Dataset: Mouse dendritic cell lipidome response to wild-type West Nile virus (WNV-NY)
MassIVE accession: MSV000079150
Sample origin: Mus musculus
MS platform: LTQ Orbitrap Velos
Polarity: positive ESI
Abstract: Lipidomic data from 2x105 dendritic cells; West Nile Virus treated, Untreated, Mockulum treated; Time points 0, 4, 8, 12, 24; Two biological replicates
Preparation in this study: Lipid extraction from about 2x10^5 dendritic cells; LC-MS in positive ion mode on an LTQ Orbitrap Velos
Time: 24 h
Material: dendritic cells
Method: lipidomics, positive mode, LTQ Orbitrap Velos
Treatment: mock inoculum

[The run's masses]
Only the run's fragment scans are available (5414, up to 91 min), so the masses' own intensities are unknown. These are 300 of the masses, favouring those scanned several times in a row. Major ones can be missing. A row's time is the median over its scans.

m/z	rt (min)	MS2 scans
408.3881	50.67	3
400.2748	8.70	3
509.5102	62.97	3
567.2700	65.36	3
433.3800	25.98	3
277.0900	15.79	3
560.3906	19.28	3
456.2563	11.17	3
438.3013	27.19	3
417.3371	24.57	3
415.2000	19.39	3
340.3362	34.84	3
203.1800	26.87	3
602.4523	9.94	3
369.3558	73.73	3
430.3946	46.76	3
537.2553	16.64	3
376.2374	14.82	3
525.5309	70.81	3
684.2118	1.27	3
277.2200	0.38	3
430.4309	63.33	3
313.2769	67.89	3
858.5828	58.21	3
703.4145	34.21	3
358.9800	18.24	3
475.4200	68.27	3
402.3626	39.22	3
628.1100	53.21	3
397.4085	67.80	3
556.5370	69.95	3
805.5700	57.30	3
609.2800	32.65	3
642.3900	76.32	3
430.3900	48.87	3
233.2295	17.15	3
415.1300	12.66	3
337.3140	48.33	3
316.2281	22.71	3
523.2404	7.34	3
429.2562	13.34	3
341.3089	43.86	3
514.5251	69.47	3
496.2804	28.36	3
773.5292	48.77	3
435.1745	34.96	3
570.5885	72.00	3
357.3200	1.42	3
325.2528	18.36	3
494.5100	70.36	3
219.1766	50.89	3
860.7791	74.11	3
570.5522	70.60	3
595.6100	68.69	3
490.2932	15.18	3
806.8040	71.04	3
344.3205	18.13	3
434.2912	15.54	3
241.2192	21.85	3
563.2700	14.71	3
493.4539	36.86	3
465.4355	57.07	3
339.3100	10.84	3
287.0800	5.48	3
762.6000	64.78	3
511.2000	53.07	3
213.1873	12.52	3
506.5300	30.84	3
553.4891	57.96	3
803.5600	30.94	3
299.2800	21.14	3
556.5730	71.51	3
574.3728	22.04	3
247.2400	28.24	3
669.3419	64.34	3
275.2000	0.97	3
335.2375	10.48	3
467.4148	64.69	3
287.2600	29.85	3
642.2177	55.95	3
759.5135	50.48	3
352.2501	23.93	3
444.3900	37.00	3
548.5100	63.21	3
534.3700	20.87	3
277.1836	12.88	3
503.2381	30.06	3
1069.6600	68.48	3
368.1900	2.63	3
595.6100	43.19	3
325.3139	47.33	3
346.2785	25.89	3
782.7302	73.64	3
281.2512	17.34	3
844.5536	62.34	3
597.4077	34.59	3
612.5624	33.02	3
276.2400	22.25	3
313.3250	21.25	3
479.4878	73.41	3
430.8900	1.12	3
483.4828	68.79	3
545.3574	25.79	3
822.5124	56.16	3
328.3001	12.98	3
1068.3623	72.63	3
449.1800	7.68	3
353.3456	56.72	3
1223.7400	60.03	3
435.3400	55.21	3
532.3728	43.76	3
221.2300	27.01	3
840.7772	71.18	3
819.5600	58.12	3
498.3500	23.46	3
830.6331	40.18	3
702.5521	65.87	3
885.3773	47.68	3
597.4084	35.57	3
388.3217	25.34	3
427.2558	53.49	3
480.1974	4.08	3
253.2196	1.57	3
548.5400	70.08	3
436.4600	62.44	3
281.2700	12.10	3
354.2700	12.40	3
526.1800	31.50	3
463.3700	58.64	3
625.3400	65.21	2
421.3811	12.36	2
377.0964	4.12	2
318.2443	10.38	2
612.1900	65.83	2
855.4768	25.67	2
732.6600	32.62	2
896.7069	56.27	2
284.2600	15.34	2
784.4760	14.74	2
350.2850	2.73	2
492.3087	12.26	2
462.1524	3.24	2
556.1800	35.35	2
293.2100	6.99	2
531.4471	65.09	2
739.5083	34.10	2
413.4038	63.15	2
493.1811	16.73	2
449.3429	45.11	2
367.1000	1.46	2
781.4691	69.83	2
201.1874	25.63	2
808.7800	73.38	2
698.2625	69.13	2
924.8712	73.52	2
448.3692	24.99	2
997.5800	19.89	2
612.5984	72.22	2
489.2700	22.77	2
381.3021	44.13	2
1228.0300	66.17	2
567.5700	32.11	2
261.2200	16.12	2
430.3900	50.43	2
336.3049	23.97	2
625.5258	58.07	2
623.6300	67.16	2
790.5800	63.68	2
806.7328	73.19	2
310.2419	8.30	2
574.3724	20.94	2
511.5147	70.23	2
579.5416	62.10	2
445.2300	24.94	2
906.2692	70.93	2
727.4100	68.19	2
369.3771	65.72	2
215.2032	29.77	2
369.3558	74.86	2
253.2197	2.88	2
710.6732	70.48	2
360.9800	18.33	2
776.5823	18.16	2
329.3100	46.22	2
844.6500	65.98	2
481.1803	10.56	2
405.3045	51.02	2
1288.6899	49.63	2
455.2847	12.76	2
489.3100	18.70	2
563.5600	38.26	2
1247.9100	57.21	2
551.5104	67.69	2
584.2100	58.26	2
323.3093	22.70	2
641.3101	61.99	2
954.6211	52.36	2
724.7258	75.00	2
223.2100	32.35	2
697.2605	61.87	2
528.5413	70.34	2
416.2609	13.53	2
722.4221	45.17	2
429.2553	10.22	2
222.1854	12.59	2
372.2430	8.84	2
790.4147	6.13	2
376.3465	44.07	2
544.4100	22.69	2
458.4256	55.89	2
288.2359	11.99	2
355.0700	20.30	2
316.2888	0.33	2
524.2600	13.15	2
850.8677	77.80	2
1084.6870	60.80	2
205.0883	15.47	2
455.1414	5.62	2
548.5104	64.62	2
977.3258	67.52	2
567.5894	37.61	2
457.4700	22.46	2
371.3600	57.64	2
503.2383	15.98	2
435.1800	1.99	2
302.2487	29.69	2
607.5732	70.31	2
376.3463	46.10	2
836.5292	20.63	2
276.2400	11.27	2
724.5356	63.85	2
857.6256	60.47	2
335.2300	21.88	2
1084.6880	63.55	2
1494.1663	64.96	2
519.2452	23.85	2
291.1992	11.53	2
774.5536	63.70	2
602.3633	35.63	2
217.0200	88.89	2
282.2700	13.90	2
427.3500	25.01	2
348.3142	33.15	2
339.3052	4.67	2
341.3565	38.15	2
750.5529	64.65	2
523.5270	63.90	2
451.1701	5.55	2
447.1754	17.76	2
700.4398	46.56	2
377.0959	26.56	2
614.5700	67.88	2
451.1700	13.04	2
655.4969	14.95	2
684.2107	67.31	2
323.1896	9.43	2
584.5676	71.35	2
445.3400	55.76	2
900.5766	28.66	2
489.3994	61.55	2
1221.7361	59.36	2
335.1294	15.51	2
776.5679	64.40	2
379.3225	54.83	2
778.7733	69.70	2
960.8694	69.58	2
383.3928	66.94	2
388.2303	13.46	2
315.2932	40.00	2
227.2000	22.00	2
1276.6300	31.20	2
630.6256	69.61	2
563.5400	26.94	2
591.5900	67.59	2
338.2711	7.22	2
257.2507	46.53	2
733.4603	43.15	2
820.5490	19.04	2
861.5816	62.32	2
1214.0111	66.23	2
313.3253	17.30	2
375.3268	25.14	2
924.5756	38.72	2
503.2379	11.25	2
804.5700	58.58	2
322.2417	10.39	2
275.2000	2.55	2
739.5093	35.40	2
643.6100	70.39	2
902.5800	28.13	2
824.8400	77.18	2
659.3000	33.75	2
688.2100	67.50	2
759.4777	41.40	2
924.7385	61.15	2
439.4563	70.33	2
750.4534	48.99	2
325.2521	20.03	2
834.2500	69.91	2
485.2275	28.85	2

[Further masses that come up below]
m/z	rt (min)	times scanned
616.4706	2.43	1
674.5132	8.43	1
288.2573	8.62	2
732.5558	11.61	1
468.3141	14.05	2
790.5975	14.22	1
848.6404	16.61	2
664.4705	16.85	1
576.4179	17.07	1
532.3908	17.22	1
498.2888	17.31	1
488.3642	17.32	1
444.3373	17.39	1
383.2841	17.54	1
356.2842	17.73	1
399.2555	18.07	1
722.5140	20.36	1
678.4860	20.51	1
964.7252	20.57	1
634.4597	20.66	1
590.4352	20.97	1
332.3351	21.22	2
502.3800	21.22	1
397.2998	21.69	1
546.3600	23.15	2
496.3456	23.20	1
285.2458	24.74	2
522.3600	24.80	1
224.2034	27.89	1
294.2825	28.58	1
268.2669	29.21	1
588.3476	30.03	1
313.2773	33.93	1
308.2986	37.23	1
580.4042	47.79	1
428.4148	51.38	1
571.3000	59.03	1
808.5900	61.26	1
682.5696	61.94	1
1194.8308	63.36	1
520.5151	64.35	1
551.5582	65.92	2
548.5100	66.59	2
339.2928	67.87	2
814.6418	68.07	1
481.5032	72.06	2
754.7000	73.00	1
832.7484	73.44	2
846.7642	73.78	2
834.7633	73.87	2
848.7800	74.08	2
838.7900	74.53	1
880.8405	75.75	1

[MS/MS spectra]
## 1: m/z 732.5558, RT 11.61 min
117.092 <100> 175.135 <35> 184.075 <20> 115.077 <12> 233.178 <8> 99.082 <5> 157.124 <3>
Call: Likely PPG (12), CC(O)COC(C)COC(C)COC(C)COC(C)COC(C)COC(C)COC(C)COC(C)COC(C)COC(C)COC(C)CO (C36H74O13, [M+NH4]+). Class: Organooxygen compounds.
Fragment ions:
  m/z 233.178 C12H25O4+
  m/z 175.135 C9H19O3+
  m/z 117.092 C6H13O2+
  m/z 115.077 C6H11O2+
  m/z 99.082 C6H11O+
Candidates for C36H74O13 [M+NH4]+, with the chance of each:
  PPG (12), CC(O)COC(C)COC(C)COC(C)COC(C)COC(C)COC(C)COC(C)COC(C)COC(C)COC(C)COC(C)CO (87%)
  something else (13%)

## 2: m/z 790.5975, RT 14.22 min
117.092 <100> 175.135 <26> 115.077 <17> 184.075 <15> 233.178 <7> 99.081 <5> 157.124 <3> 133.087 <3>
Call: [M+NH4]+ of C39H80O14; best candidate, uncertain: CC(O)COC(C)COC(C)COC(C)COC(C)COC(C)COC(C)COC(C)COC(C)COC(C)COC(C)COC(C)COC(C)CO. Class: Organooxygen compounds.
Fragment ions:
  m/z 233.178 C12H25O4+
  m/z 175.135 C9H19O3+
  m/z 117.092 C6H13O2+
  m/z 115.077 C6H11O2+
  m/z 99.081 C6H11O+
Candidates for C39H80O14 [M+NH4]+, with the chance of each:
  CC(O)COC(C)COC(C)COC(C)COC(C)COC(C)COC(C)COC(C)COC(C)COC(C)COC(C)COC(C)COC(C)CO (59%)
  something else (41%)

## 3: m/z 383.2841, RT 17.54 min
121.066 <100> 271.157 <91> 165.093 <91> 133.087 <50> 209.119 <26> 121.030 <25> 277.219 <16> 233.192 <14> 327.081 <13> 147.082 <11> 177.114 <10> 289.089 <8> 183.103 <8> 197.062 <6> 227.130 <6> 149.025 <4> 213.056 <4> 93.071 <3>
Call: Tentatively Triton X-45(n=4), CC(C)(C)CC(C)(C)c1ccc(OCCOCCOCCOCCO)cc1 or a related isomer (C22H38O5, [M+H]+). Class: Benzene and substituted derivatives.
Fragment ions:
  m/z 277.219 C18H29O2+
  m/z 271.157 C14H23O5+
  m/z 233.192 C16H25O+
  m/z 227.130 C12H19O4+
  m/z 209.119 C12H17O3+
  m/z 183.103 C10H15O3+
  m/z 165.093 C10H13O2+
  m/z 149.025 C8H5O3+
  m/z 147.082 C10H11O+
  m/z 121.066 C8H9O+
  m/z 121.030 C7H5O2+
Candidates for C22H38O5 [M+H]+, with the chance of each:
  Triton X-45(n=4), CC(C)(C)CC(C)(C)c1ccc(OCCOCCOCCOCCO)cc1 (43%)
  something else (57%)

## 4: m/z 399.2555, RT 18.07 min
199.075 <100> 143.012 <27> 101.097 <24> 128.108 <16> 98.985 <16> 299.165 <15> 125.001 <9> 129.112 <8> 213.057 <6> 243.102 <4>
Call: [M+H]+ of C18H39O7P; probably Tri(butoxyethyl)phosphate, CCCCOCCOP(=O)(OCCOCCCC)OCCOCCCC or a near isomer. Class: Organic phosphoric acids and derivatives.
Fragment ions:
  m/z 299.165 C12H28O6P+
  m/z 243.102 C8H20O6P+
  m/z 199.075 C6H16O5P+
  m/z 143.012 C2H8O5P+
  m/z 125.001 C2H6O4P+
  m/z 101.097 C6H13O+
  m/z 98.985 H4O4P+
Candidates for C18H39O7P [M+H]+, with the chance of each:
  Tri(butoxyethyl)phosphate, CCCCOCCOP(=O)(OCCOCCCC)OCCOCCCC (45%)
  something else (55%)

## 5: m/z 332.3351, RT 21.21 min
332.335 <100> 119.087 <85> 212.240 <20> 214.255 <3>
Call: [M]+ of C23H42N; probably dodecyl-[(4-ethylphenyl)methyl]-dimethylazanium, CCCCCCCCCCCC[N+](C)(C)Cc1ccc(CC)cc1 or a near isomer. Class: Benzene and substituted derivatives.
Fragment ions:
  m/z 332.335 C23H42N+ (precursor)
  m/z 212.240 C14H30N+
  m/z 119.087 C9H11+

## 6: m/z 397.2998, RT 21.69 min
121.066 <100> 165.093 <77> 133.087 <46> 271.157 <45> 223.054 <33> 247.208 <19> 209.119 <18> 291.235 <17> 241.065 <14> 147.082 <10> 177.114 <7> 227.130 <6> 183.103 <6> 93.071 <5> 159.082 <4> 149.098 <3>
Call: Tentatively nonoxynol 4, CCCCCCCCCc1ccc(OCCOCCOCCOCCO)cc1 or a related isomer (C23H40O5, [M+H]+).
Fragment ions:
  m/z 291.235 C19H31O2+
  m/z 271.157 C14H23O5+
  m/z 247.208 C17H27O+
  m/z 227.130 C12H19O4+
  m/z 209.119 C12H17O3+
  m/z 183.103 C10H15O3+
  m/z 165.093 C10H13O2+
  m/z 147.082 C10H11O+
  m/z 121.066 C8H9O+
  m/z 93.071 C7H9+
Candidates for C23H40O5 [M+H]+, with the chance of each:
  nonoxynol 4, CCCCCCCCCc1ccc(OCCOCCOCCOCCO)cc1 (6%)
  CCCCCCC(C)(C)c1ccc(OCCOCCOCCOCCO)cc1 (6%)
  something else (88%)

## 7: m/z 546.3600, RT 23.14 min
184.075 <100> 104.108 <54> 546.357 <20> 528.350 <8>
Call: Fragments are those of a lysophosphatidylcholine. Mass fits LPC 20:3, C28H52NO7P, as [M+H]+.
Fragment ions:
  m/z 546.357 C28H53NO7P+ (precursor)
  m/z 528.350 C28H51NO6P+ loss of H2O
  m/z 184.075 C5H15NO4P+
  m/z 104.108 C5H14NO+

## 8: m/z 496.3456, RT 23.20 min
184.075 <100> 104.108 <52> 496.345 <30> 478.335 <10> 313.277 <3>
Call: Level 3: LPC 16:0 | C24H50NO7P | [M+H]+. The spectrum gives chain length, not branching or attachment site.
Fragment ions:
  m/z 496.345 C24H51NO7P+ (precursor)
  m/z 478.335 C24H49NO6P+ loss of H2O
  m/z 184.075 C5H15NO4P+
  m/z 104.108 C5H14NO+

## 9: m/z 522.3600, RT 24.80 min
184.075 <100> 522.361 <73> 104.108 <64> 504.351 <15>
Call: Level 3: LPC 18:1 | C26H52NO7P | [M+H]+.
Fragment ions:
  m/z 522.361 C26H53NO7P+ (precursor)
  m/z 504.351 C26H51NO6P+ loss of H2O
  m/z 184.075 C5H15NO4P+
  m/z 104.108 C5H14NO+

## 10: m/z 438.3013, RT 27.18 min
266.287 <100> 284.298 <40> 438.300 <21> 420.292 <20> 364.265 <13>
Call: Lipid LPE O-16:1 (C21H44NO6P, [M+H]+); chains and positions are not fixed.
Fragment ions:
  m/z 438.300 C21H45NO6P+ (precursor)
  m/z 420.292 C21H43NO5P+ loss of H2O
  m/z 364.265 C18H39NO4P+ loss of C3H6O2
  m/z 284.298 C18H38NO+
  m/z 266.287 C18H36N+

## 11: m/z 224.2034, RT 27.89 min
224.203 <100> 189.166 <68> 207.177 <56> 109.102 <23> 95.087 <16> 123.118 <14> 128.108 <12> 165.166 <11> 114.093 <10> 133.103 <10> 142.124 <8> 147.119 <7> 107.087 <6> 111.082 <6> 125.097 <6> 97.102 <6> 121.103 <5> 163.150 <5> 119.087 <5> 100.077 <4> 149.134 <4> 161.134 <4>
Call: A weak lead: FA 14:2 amide, C14H25NO, [M+H]+.
Fragment ions:
  m/z 224.203 C14H26NO+ (precursor)
  m/z 207.177 C14H23O+ loss of NH3
  m/z 189.166 C14H21+ loss of H2O + NH3
  m/z 165.166 C12H21+ loss of C2H5NO
  m/z 163.150 C12H19+ loss of C2H7NO
  m/z 161.134 C12H17+
  m/z 149.134 C11H17+ loss of C3H9NO
  m/z 147.119 C11H15+
  m/z 142.124 C8H16NO+ loss of C6H10
  m/z 128.108 C7H14NO+ loss of C7H12
  m/z 125.097 C8H13O+ loss of C6H13N
  m/z 123.118 C9H15+
  m/z 121.103 C9H13+
  m/z 119.087 C9H11+
  m/z 114.093 C6H12NO+
  m/z 111.082 C7H11O+
  m/z 109.102 C8H13+
  m/z 107.087 C8H11+
  m/z 100.077 C5H10NO+
  m/z 97.102 C7H13+
  m/z 95.087 C7H11+

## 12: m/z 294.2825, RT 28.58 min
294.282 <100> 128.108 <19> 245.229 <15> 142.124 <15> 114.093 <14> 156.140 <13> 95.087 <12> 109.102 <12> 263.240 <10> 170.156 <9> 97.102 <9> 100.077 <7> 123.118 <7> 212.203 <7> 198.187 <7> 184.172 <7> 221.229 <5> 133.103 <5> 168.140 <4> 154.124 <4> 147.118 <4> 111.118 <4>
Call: Likely the lipid FA 18:2 amide of methylamine (C19H35NO, [M+H]+).
Fragment ions:
  m/z 294.282 C19H36NO+ (precursor)
  m/z 263.240 C18H31O+ loss of CH5N
  m/z 245.229 C18H29+
  m/z 221.229 C16H29+ loss of C3H7NO
  m/z 212.203 C13H26NO+ loss of C6H10
  m/z 198.187 C12H24NO+ loss of C7H12
  m/z 184.172 C11H22NO+
  m/z 170.156 C10H20NO+
  m/z 168.140 C10H18NO+
  m/z 156.140 C9H18NO+
  m/z 154.124 C9H16NO+
  m/z 147.118 C11H15+
  m/z 142.124 C8H16NO+
  m/z 133.103 C10H13+
  m/z 128.108 C7H14NO+
  m/z 123.118 C9H15+
  m/z 114.093 C6H12NO+
  m/z 111.118 C8H15+
  m/z 109.102 C8H13+
  m/z 100.077 C5H10NO+
  m/z 97.102 C7H13+
  m/z 95.087 C7H11+

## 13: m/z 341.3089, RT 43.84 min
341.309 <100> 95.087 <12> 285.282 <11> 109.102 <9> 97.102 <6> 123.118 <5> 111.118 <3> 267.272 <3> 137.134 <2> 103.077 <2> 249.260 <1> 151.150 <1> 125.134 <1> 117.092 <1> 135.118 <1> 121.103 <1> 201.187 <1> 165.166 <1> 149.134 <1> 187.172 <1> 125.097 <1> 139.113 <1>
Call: Likely the lipid MG 18:0 (C21H42O4, [M+H-H2O]+).
Fragment ions:
  m/z 341.309 C21H41O3+ (precursor)
  m/z 285.282 C18H37O2+ loss of C3H4O
  m/z 267.272 C18H35O+ loss of C3H6O2
  m/z 249.260 C18H33+ loss of C3H8O3
  m/z 201.187 C12H25O2+
  m/z 187.172 C11H23O2+
  m/z 165.166 C12H21+
  m/z 151.150 C11H19+
  m/z 149.134 C11H17+
  m/z 139.113 C9H15O+
  m/z 137.134 C10H17+
  m/z 135.118 C10H15+
  m/z 125.134 C9H17+
  m/z 125.097 C8H13O+
  m/z 123.118 C9H15+
  m/z 121.103 C9H13+
  m/z 117.092 C6H13O2+
  m/z 111.118 C8H15+
  m/z 109.102 C8H13+
  m/z 103.077 C5H11O2+
  m/z 97.102 C7H13+
  m/z 95.087 C7H11+

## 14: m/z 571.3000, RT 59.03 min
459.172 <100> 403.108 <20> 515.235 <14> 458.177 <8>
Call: Tentatively Belfosdil, CCCCOP(=O)(CC(CCOc1ccccc1)CP(=O)(OCCCC)OCCCC)OCCCC or a related isomer (C27H50O7P2, [M+Na]+). Class: Organic phosphonic acids and derivatives.
Fragment ions:
  m/z 515.235 C23H42NaO7P2+ loss of C4H8
  m/z 459.172 C19H34NaO7P2+
  m/z 403.108 C15H26NaO7P2+
Candidates for C27H50O7P2 [M+Na]+, with the chance of each:
  Belfosdil, CCCCOP(=O)(CC(CCOc1ccccc1)CP(=O)(OCCCC)OCCCC)OCCCC (31%)
  something else (69%)

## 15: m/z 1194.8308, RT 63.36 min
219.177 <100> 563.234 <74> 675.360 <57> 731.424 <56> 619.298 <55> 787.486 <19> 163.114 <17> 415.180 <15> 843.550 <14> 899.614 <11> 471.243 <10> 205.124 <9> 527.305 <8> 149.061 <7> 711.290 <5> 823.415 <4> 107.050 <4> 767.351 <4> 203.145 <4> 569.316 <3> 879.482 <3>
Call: [M+NH4]+ of C73H108O12; best candidate, uncertain: Antioxidant 1010, CC(C)(C)c1cc(CCC(=O)OCC(COC(=O)CCc2cc(C(C)(C)C)c(O)c(C(C)(C)C)c2)(COC(=O)CCc2cc(C(C)(C)C)c(O)c(C(C)(C)C)c2)COC(=O)CCc2cc(C(C)(C)C)c(O)c(C(C)(C)C)c2)cc(C(C)(C)C)c1O.
Fragment ions:
  m/z 899.614 C56H83O9+
  m/z 843.550 C52H75O9+
  m/z 787.486 C48H67O9+
  m/z 731.424 C44H59O9+
  m/z 675.360 C40H51O9+
  m/z 471.243 C27H35O7+
  m/z 415.180 C23H27O7+
  m/z 219.177 C15H23O+
  m/z 205.124 C13H17O2+
  m/z 163.114 C11H15O+
  m/z 149.061 C9H9O2+
  m/z 107.050 C7H7O+
Candidates for C73H108O12 [M+NH4]+, with the chance of each:
  Antioxidant 1010, CC(C)(C)c1cc(CCC(=O)OCC(COC(=O)CCc2cc(C(C)(C)C)c(O)c(C(C)(C)C)c2)(COC(=O)CCc2cc(C(C)(C)C)c(O)c(C(C)(C)C)c2)COC(=O)CCc2cc(C(C)(C)C)c(O)c(C(C)(C)C)c2)cc(C(C)(C)C)c1O (67%)
  something else (33%)

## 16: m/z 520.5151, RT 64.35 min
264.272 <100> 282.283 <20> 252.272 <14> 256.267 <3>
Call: Lipid: Cer 18:1;O2/16:0 (C34H67NO3, [M+H-H2O]+). Double-bond positions are not determined.
Fragment ions:
  m/z 282.283 C18H36NO+
  m/z 264.272 C18H34N+
  m/z 252.272 C17H34N+

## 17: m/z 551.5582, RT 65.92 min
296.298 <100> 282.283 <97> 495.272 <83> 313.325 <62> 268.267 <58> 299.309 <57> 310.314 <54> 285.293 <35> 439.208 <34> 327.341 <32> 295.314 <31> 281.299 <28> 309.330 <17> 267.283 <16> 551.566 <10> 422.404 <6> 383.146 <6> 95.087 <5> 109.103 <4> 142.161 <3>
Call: Tentatively N-[2-(hexadecanoylamino)ethyl]heptadecanamide, CCCCCCCCCCCCCCCCC(=O)NCCNC(=O)CCCCCCCCCCCCCCC or a related isomer (C35H70N2O2, [M+H]+).
Fragment ions:
  m/z 422.404 C27H52NO2+
  m/z 327.341 C20H43N2O+
  m/z 313.325 C19H41N2O+
  m/z 310.314 C20H40NO+
  m/z 309.330 C20H41N2+
  m/z 299.309 C18H39N2O+
  m/z 296.298 C19H38NO+
  m/z 295.314 C19H39N2+
  m/z 285.293 C17H37N2O+
  m/z 282.283 C18H36NO+
  m/z 281.299 C18H37N2+
  m/z 268.267 C17H34NO+
  m/z 267.283 C17H35N2+
  m/z 95.087 C7H11+
Candidates for C35H70N2O2 [M+H]+, with the chance of each:
  N-[2-(hexadecanoylamino)ethyl]heptadecanamide, CCCCCCCCCCCCCCCCC(=O)NCCNC(=O)CCCCCCCCCCCCCCC (40%)
  N-[3-(hexadecanoylamino)propyl]hexadecanamide, CCCCCCCCCCCCCCCC(=O)NCCCNC(=O)CCCCCCCCCCCCCCC (8%)
  something else (52%)

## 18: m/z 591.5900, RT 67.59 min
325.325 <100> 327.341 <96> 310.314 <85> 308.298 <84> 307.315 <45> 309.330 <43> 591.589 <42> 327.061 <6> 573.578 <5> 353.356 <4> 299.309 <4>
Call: Tentatively N-[2-[[(Z)-octadec-9-enoyl]amino]ethyl]octadecanamide, CCCCCCCCC=CCCCCCCCC(=O)NCCNC(=O)CCCCCCCCCCCCCCCCC or a related isomer (C38H74N2O2, [M+H]+). Class: Fatty Acyls.
Fragment ions:
  m/z 591.589 C38H75N2O2+ (precursor)
  m/z 573.578 C38H73N2O+ loss of H2O
  m/z 327.341 C20H43N2O+
  m/z 325.325 C20H41N2O+
  m/z 310.314 C20H40NO+
  m/z 309.330 C20H41N2+
  m/z 308.298 C20H38NO+
  m/z 307.315 C20H39N2+

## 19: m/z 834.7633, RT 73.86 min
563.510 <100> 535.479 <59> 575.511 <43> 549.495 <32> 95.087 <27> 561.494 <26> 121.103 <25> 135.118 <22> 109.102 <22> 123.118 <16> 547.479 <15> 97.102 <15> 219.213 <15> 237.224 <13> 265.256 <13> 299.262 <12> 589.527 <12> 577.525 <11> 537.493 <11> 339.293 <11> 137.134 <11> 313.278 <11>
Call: Level 3: TG 49:2 | C52H96O6 | [M+NH4]+. Sum composition; the individual chains are not resolved.
Fragment ions:
  m/z 589.527 C38H69O4+
  m/z 577.525 C37H69O4+
  m/z 575.511 C37H67O4+
  m/z 563.510 C36H67O4+
  m/z 561.494 C36H65O4+
  m/z 549.495 C35H65O4+
  m/z 547.479 C35H63O4+
  m/z 537.493 C34H65O4+
  m/z 535.479 C34H63O4+
  m/z 339.293 C21H39O3+
  m/z 313.278 C19H37O3+
  m/z 299.262 C18H35O3+
  m/z 265.256 C18H33O+
  m/z 237.224 C16H29O+
  m/z 219.213 C16H27+
  m/z 137.134 C10H17+
  m/z 135.118 C10H15+
  m/z 123.118 C9H15+
  m/z 121.103 C9H13+
  m/z 109.102 C8H13+
  m/z 97.102 C7H13+
  m/z 95.087 C7H11+

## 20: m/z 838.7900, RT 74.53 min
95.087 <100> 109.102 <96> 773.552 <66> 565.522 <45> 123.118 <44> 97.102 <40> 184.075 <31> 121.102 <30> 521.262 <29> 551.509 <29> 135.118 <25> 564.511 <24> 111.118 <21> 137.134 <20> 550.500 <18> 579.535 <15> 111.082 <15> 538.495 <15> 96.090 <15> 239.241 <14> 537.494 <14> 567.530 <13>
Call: Lipid: TG 49:0 (C52H100O6, [M+NH4]+). Only the total of carbons and double bonds is known.
Fragment ions:
  m/z 551.509 C35H67O4+
  m/z 537.494 C34H65O4+
  m/z 137.134 C10H17+
  m/z 135.118 C10H15+
  m/z 123.118 C9H15+
  m/z 121.102 C9H13+
  m/z 111.118 C8H15+
  m/z 111.082 C7H11O+
  m/z 109.102 C8H13+
  m/z 97.102 C7H13+
  m/z 95.087 C7H11+

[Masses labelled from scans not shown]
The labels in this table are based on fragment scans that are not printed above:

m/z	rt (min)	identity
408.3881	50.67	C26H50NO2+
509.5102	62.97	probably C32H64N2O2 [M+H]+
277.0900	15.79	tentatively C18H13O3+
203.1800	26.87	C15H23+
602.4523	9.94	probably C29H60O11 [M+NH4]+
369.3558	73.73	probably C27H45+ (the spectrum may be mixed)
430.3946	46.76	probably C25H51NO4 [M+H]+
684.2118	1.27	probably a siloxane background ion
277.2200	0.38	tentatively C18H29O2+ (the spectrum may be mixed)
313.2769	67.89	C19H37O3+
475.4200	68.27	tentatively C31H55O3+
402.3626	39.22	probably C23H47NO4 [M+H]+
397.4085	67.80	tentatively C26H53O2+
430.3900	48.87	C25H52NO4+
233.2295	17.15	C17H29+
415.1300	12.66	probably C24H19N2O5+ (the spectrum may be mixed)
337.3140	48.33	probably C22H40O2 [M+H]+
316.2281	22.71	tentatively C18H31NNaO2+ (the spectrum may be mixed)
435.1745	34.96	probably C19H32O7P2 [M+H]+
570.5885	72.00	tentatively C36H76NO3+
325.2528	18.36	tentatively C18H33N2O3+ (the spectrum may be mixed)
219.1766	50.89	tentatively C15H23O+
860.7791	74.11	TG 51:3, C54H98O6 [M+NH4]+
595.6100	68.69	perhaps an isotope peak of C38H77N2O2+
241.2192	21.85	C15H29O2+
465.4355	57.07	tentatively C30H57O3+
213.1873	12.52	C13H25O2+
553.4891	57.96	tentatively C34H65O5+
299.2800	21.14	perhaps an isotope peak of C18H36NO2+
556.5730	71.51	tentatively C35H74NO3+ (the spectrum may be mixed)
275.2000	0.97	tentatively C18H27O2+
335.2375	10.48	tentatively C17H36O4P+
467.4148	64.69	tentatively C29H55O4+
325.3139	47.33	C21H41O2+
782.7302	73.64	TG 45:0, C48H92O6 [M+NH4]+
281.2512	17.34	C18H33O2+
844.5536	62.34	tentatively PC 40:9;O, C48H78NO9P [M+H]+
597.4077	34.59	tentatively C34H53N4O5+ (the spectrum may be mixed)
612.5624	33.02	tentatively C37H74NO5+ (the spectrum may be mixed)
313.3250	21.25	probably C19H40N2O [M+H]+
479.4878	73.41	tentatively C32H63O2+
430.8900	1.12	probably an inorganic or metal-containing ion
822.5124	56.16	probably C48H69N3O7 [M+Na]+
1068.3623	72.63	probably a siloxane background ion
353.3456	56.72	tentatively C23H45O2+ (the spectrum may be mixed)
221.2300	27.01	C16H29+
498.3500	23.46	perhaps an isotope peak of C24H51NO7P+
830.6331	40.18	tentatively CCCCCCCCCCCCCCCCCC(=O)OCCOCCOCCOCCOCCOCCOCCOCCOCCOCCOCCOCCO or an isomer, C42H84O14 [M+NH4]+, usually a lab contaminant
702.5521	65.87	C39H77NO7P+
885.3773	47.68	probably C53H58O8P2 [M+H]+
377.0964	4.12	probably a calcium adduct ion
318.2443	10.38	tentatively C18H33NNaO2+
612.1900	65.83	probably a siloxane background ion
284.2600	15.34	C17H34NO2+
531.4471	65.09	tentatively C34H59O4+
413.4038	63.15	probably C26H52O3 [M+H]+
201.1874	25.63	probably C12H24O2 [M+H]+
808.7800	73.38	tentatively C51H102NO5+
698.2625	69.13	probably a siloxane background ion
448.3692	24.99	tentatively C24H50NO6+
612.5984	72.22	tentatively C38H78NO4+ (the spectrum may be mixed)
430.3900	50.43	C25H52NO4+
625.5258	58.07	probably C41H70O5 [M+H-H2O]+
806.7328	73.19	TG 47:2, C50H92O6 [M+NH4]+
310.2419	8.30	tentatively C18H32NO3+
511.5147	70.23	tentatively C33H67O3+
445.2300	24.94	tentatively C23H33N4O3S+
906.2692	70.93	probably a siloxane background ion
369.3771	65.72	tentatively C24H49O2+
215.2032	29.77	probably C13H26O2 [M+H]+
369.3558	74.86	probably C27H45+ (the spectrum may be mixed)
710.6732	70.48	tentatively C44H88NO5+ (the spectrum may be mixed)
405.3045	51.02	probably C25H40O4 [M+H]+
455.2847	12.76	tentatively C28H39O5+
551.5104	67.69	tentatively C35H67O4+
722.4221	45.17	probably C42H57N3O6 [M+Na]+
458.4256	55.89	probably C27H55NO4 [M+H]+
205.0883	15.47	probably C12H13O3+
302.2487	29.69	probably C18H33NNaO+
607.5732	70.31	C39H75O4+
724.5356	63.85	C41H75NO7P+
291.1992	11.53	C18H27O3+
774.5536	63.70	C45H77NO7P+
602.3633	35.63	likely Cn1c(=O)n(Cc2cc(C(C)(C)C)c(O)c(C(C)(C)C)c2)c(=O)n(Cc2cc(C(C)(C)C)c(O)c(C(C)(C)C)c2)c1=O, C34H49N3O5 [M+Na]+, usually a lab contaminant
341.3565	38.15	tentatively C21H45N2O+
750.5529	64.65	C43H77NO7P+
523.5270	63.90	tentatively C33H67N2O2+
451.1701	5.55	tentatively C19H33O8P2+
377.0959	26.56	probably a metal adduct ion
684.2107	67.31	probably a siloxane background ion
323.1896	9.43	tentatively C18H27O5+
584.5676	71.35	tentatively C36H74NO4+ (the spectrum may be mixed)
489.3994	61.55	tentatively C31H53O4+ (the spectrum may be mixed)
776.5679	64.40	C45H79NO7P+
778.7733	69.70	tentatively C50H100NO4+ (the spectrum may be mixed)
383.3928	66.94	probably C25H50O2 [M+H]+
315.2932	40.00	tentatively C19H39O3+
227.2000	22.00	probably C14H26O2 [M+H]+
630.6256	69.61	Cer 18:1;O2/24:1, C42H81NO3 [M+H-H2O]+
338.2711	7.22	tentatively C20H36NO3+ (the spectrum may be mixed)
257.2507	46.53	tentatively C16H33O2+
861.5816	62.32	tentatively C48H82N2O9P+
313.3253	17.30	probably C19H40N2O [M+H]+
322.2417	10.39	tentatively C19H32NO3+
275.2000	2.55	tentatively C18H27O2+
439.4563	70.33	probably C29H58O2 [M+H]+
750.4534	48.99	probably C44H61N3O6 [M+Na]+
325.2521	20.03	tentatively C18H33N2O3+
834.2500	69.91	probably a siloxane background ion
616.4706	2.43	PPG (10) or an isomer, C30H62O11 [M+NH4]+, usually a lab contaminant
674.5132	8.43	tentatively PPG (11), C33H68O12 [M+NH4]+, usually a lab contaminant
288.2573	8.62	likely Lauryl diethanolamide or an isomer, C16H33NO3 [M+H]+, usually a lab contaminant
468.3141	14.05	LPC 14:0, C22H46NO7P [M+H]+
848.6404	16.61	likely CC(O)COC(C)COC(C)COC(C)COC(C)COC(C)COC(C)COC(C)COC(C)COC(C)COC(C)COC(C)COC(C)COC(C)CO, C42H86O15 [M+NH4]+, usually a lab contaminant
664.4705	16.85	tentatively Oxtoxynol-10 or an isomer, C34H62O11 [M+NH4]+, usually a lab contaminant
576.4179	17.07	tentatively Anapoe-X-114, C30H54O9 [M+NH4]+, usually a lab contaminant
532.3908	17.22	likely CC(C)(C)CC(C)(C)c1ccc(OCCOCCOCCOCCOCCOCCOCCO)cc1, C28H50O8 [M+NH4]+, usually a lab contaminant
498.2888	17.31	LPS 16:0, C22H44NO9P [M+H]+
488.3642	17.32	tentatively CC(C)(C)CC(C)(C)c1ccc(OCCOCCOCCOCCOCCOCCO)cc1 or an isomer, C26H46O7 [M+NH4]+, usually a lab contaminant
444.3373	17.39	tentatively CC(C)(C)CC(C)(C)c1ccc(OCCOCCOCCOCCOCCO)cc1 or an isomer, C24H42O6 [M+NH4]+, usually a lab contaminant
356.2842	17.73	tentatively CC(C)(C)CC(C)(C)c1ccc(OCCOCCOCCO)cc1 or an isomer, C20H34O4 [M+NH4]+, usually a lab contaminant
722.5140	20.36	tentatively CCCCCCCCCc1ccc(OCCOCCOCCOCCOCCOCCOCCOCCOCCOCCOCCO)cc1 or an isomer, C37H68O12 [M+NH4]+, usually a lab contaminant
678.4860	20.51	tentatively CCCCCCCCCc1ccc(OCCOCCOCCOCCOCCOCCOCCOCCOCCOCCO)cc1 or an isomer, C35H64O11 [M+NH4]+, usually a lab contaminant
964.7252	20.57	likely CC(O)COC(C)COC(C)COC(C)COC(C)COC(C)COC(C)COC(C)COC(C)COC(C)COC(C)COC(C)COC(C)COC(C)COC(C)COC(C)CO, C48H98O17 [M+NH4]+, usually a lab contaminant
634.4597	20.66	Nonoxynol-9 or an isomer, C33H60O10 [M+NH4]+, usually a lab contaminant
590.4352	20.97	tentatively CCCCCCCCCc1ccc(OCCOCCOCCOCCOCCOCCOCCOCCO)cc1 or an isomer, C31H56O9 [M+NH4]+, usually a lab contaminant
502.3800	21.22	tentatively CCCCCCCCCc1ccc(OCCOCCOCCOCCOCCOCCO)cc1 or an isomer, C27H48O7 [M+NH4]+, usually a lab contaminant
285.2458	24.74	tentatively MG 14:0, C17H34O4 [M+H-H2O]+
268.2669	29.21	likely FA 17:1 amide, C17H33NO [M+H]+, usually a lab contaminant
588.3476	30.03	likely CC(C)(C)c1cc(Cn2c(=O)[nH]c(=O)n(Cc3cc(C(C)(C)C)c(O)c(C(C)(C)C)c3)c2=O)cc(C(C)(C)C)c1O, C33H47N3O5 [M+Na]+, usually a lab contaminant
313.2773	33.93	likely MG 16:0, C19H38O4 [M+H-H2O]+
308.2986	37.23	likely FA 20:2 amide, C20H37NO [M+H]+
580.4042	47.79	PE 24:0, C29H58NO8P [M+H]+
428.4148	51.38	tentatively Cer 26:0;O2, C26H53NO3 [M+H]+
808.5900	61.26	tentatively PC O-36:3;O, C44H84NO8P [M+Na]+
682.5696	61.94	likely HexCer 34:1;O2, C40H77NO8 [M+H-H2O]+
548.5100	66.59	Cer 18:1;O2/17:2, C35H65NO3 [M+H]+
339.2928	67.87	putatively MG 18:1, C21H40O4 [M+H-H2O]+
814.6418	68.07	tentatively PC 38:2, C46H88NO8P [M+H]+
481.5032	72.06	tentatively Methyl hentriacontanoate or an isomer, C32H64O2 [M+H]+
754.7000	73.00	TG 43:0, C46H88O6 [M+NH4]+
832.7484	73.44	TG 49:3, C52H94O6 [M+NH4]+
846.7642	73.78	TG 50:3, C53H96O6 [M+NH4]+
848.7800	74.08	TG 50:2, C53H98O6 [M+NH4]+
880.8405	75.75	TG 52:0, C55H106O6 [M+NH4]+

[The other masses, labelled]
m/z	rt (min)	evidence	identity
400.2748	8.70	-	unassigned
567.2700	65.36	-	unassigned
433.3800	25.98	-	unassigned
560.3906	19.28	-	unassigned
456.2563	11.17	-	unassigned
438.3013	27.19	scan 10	LPE O-16:1, C21H44NO6P [M+H]+
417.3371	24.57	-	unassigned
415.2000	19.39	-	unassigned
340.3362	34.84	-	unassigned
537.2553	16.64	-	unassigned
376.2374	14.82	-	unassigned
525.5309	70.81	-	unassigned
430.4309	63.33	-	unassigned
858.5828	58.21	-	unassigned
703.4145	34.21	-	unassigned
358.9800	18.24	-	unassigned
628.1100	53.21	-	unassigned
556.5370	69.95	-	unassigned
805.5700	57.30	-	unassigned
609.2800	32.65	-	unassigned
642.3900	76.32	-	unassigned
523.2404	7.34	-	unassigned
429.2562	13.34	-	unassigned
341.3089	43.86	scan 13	likely MG 18:0, C21H42O4 [M+H-H2O]+
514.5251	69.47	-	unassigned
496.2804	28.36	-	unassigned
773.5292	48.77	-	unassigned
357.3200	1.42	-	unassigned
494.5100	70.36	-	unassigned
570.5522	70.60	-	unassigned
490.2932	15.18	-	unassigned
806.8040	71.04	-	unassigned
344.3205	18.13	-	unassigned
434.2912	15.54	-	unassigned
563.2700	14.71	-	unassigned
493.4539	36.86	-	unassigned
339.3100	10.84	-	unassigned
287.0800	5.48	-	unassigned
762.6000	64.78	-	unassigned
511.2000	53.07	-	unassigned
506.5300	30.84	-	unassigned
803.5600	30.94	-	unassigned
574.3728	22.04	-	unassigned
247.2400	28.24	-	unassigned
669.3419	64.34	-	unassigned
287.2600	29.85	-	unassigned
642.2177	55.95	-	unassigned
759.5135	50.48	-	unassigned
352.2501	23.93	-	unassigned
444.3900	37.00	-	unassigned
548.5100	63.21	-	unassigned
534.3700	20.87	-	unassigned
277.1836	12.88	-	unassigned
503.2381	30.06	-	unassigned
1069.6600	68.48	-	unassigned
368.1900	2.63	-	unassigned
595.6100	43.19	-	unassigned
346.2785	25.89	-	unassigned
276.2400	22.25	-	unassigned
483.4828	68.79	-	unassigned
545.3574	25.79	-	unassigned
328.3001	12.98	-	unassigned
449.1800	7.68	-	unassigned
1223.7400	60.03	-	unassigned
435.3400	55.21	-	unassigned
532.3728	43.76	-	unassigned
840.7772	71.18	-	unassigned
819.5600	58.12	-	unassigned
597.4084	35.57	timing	probably [M+NH4]+ of the molecule that gives 602.3633 (C34H49N3O5), usually a lab contaminant
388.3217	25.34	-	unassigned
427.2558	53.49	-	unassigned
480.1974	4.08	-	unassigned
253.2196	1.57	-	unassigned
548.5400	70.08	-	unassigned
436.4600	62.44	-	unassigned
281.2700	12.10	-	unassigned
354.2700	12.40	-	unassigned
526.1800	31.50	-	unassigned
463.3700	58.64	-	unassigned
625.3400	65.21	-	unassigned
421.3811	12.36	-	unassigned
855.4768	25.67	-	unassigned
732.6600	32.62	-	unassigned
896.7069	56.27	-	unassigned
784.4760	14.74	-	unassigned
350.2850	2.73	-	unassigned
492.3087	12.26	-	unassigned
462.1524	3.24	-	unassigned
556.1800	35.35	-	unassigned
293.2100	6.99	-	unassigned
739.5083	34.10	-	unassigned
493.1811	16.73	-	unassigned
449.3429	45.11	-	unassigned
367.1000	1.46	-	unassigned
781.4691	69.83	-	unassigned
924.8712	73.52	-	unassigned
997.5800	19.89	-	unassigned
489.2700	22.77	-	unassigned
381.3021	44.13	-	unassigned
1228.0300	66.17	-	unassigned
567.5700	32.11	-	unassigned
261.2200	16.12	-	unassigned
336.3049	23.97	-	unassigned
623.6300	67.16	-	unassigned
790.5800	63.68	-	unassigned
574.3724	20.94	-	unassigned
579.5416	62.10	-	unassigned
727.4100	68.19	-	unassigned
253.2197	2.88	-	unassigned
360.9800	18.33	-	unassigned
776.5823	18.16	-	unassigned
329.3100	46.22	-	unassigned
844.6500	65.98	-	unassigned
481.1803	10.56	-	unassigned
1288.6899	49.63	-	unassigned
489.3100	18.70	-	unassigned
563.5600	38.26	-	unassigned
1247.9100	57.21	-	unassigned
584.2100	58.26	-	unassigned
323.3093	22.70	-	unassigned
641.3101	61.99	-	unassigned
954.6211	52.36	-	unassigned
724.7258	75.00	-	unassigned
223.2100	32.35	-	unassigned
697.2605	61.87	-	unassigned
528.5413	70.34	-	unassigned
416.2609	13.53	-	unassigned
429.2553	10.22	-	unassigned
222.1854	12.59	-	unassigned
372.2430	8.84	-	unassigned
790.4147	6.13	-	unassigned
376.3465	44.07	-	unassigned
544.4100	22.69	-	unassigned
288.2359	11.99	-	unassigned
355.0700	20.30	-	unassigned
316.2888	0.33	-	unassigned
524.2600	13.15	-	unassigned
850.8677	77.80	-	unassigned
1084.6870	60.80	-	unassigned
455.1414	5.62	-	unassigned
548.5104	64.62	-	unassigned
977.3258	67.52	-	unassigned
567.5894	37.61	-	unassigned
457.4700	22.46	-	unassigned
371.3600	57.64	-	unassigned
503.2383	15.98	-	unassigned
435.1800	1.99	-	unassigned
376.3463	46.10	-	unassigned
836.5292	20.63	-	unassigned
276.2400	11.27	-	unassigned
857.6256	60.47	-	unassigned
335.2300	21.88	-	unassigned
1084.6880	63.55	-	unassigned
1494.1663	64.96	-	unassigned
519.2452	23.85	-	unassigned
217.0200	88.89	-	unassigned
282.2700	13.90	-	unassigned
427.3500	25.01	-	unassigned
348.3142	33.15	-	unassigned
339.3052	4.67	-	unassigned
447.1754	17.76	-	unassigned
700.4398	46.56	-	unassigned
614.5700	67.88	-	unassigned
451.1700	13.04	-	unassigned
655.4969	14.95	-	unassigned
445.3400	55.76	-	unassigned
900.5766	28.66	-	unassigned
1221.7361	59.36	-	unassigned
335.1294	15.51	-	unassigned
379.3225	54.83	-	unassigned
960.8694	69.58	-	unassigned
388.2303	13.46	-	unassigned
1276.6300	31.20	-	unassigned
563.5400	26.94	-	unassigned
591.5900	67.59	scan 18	tentatively N-[2-[[(Z)-octadec-9-enoyl]amino]ethyl]octadecanamide or an isomer, C38H74N2O2 [M+H]+, usually a lab contaminant
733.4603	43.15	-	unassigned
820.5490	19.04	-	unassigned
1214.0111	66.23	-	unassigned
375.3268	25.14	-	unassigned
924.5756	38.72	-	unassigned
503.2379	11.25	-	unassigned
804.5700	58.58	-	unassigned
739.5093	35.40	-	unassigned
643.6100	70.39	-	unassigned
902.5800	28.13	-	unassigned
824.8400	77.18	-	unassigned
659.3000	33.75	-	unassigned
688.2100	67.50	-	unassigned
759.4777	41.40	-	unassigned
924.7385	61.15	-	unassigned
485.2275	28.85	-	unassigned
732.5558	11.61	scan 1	likely PPG (12), C36H74O13 [M+NH4]+, usually a lab contaminant
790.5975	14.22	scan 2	tentatively CC(O)COC(C)COC(C)COC(C)COC(C)COC(C)COC(C)COC(C)COC(C)COC(C)COC(C)COC(C)COC(C)CO, C39H80O14 [M+NH4]+, usually a lab contaminant
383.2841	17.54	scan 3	tentatively Triton X-45(n=4) or an isomer, C22H38O5 [M+H]+, usually a lab contaminant
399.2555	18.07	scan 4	likely Tri(butoxyethyl)phosphate or an isomer, C18H39O7P [M+H]+, usually a lab contaminant
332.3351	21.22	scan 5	likely dodecyl-[(4-ethylphenyl)methyl]-dimethylazanium or an isomer, C23H42N [M]+, usually a lab contaminant
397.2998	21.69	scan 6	tentatively nonoxynol 4 or an isomer, C23H40O5 [M+H]+, usually a lab contaminant
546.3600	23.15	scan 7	LPC 20:3, C28H52NO7P [M+H]+
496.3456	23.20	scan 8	LPC 16:0, C24H50NO7P [M+H]+
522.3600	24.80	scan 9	LPC 18:1, C26H52NO7P [M+H]+
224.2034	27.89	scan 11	tentatively FA 14:2 amide, C14H25NO [M+H]+
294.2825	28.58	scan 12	likely FA 18:2 amide of methylamine, C19H35NO [M+H]+
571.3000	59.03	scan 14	tentatively Belfosdil or an isomer, C27H50O7P2 [M+Na]+
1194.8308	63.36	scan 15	tentatively Antioxidant 1010, C73H108O12 [M+NH4]+, usually a lab contaminant
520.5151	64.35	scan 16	Cer 18:1;O2/16:0, C34H67NO3 [M+H-H2O]+
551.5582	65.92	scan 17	tentatively N-[2-(hexadecanoylamino)ethyl]heptadecanamide or an isomer, C35H70N2O2 [M+H]+, usually a lab contaminant
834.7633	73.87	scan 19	TG 49:2, C52H96O6 [M+NH4]+
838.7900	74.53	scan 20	TG 49:0, C52H100O6 [M+NH4]+

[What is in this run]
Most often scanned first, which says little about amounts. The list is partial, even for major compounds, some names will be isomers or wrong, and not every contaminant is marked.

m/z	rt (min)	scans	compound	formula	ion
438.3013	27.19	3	LPE O-16:1	C21H44NO6P	[M+H]+
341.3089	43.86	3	likely MG 18:0	C21H42O4	[M+H-H2O]+
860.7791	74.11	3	TG 51:3	C54H98O6	[M+NH4]+
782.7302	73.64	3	TG 45:0	C48H92O6	[M+NH4]+
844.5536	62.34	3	tentatively PC 40:9;O	C48H78NO9P	[M+H]+
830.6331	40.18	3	tentatively CCCCCCCCCCCCCCCCCC(=O)OCCOCCOCCOCCOCCOCCOCCOCCOCCOCCOCCOCCO or an isomer, usually a lab contaminant	C42H84O14	[M+NH4]+
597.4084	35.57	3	likely Cn1c(=O)n(Cc2cc(C(C)(C)C)c(O)c(C(C)(C)C)c2)c(=O)n(Cc2cc(C(C)(C)C)c(O)c(C(C)(C)C)c2)c1=O, usually a lab contaminant	C34H49N3O5	probably [M+NH4]+
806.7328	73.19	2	TG 47:2	C50H92O6	[M+NH4]+
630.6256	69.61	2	Cer 18:1;O2/24:1	C42H81NO3	[M+H-H2O]+
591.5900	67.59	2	tentatively N-[2-[[(Z)-octadec-9-enoyl]amino]ethyl]octadecanamide or an isomer, usually a lab contaminant	C38H74N2O2	[M+H]+
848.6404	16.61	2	likely CC(O)COC(C)COC(C)COC(C)COC(C)COC(C)COC(C)COC(C)COC(C)COC(C)COC(C)COC(C)COC(C)COC(C)CO, usually a lab contaminant	C42H86O15	[M+NH4]+
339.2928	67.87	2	putatively MG 18:1	C21H40O4	[M+H-H2O]+
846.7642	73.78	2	TG 50:3	C53H96O6	[M+NH4]+
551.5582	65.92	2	tentatively N-[2-(hexadecanoylamino)ethyl]heptadecanamide or an isomer, usually a lab contaminant	C35H70N2O2	[M+H]+
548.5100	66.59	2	Cer 18:1;O2/17:2	C35H65NO3	[M+H]+
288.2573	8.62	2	likely Lauryl diethanolamide or an isomer, usually a lab contaminant	C16H33NO3	[M+H]+
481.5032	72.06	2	tentatively Methyl hentriacontanoate or an isomer	C32H64O2	[M+H]+
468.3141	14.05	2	LPC 14:0	C22H46NO7P	[M+H]+
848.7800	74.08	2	TG 50:2	C53H98O6	[M+NH4]+
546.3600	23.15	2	LPC 20:3	C28H52NO7P	[M+H]+
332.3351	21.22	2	likely dodecyl-[(4-ethylphenyl)methyl]-dimethylazanium or an isomer, usually a lab contaminant	C23H42N	[M]+
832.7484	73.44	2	TG 49:3	C52H94O6	[M+NH4]+
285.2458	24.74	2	tentatively MG 14:0	C17H34O4	[M+H-H2O]+
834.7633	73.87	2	TG 49:2	C52H96O6	[M+NH4]+
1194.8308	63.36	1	tentatively Antioxidant 1010, usually a lab contaminant	C73H108O12	[M+NH4]+
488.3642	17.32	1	tentatively CC(C)(C)CC(C)(C)c1ccc(OCCOCCOCCOCCOCCOCCO)cc1 or an isomer, usually a lab contaminant	C26H46O7	[M+NH4]+
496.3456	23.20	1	LPC 16:0	C24H50NO7P	[M+H]+
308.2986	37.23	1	likely FA 20:2 amide	C20H37NO	[M+H]+
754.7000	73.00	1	TG 43:0	C46H88O6	[M+NH4]+
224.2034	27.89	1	tentatively FA 14:2 amide	C14H25NO	[M+H]+
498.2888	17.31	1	LPS 16:0	C22H44NO9P	[M+H]+
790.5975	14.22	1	tentatively CC(O)COC(C)COC(C)COC(C)COC(C)COC(C)COC(C)COC(C)COC(C)COC(C)COC(C)COC(C)COC(C)CO, usually a lab contaminant	C39H80O14	[M+NH4]+
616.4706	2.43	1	PPG (10) or an isomer, usually a lab contaminant	C30H62O11	[M+NH4]+
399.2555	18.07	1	likely Tri(butoxyethyl)phosphate or an isomer, usually a lab contaminant	C18H39O7P	[M+H]+
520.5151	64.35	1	Cer 18:1;O2/16:0	C34H67NO3	[M+H-H2O]+
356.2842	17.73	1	tentatively CC(C)(C)CC(C)(C)c1ccc(OCCOCCOCCO)cc1 or an isomer, usually a lab contaminant	C20H34O4	[M+NH4]+
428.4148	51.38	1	tentatively Cer 26:0;O2	C26H53NO3	[M+H]+
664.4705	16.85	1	tentatively Oxtoxynol-10 or an isomer, usually a lab contaminant	C34H62O11	[M+NH4]+
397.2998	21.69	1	tentatively nonoxynol 4 or an isomer, usually a lab contaminant	C23H40O5	[M+H]+
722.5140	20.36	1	tentatively CCCCCCCCCc1ccc(OCCOCCOCCOCCOCCOCCOCCOCCOCCOCCOCCO)cc1 or an isomer, usually a lab contaminant	C37H68O12	[M+NH4]+
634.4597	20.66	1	Nonoxynol-9 or an isomer, usually a lab contaminant	C33H60O10	[M+NH4]+
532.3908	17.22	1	likely CC(C)(C)CC(C)(C)c1ccc(OCCOCCOCCOCCOCCOCCOCCO)cc1, usually a lab contaminant	C28H50O8	[M+NH4]+
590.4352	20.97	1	tentatively CCCCCCCCCc1ccc(OCCOCCOCCOCCOCCOCCOCCOCCO)cc1 or an isomer, usually a lab contaminant	C31H56O9	[M+NH4]+
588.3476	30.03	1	likely CC(C)(C)c1cc(Cn2c(=O)[nH]c(=O)n(Cc3cc(C(C)(C)C)c(O)c(C(C)(C)C)c3)c2=O)cc(C(C)(C)C)c1O, usually a lab contaminant	C33H47N3O5	[M+Na]+
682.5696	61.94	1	likely HexCer 34:1;O2	C40H77NO8	[M+H-H2O]+
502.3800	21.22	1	tentatively CCCCCCCCCc1ccc(OCCOCCOCCOCCOCCOCCO)cc1 or an isomer, usually a lab contaminant	C27H48O7	[M+NH4]+
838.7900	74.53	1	TG 49:0	C52H100O6	[M+NH4]+
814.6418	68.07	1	tentatively PC 38:2	C46H88NO8P	[M+H]+
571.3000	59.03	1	tentatively Belfosdil or an isomer	C27H50O7P2	[M+Na]+
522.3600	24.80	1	LPC 18:1	C26H52NO7P	[M+H]+
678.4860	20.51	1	tentatively CCCCCCCCCc1ccc(OCCOCCOCCOCCOCCOCCOCCOCCOCCOCCO)cc1 or an isomer, usually a lab contaminant	C35H64O11	[M+NH4]+
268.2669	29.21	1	likely FA 17:1 amide, usually a lab contaminant	C17H33NO	[M+H]+
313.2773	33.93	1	likely MG 16:0	C19H38O4	[M+H-H2O]+
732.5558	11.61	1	likely PPG (12), usually a lab contaminant	C36H74O13	[M+NH4]+
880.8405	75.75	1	TG 52:0	C55H106O6	[M+NH4]+
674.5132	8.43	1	tentatively PPG (11), usually a lab contaminant	C33H68O12	[M+NH4]+
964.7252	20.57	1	likely CC(O)COC(C)COC(C)COC(C)COC(C)COC(C)COC(C)COC(C)COC(C)COC(C)COC(C)COC(C)COC(C)COC(C)COC(C)COC(C)CO, usually a lab contaminant	C48H98O17	[M+NH4]+
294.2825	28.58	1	likely FA 18:2 amide of methylamine	C19H35NO	[M+H]+
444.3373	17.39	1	tentatively CC(C)(C)CC(C)(C)c1ccc(OCCOCCOCCOCCOCCO)cc1 or an isomer, usually a lab contaminant	C24H42O6	[M+NH4]+
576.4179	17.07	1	tentatively Anapoe-X-114, usually a lab contaminant	C30H54O9	[M+NH4]+
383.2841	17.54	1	tentatively Triton X-45(n=4) or an isomer, usually a lab contaminant	C22H38O5	[M+H]+
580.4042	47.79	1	PE 24:0	C29H58NO8P	[M+H]+
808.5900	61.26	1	tentatively PC O-36:3;O	C44H84NO8P	[M+Na]+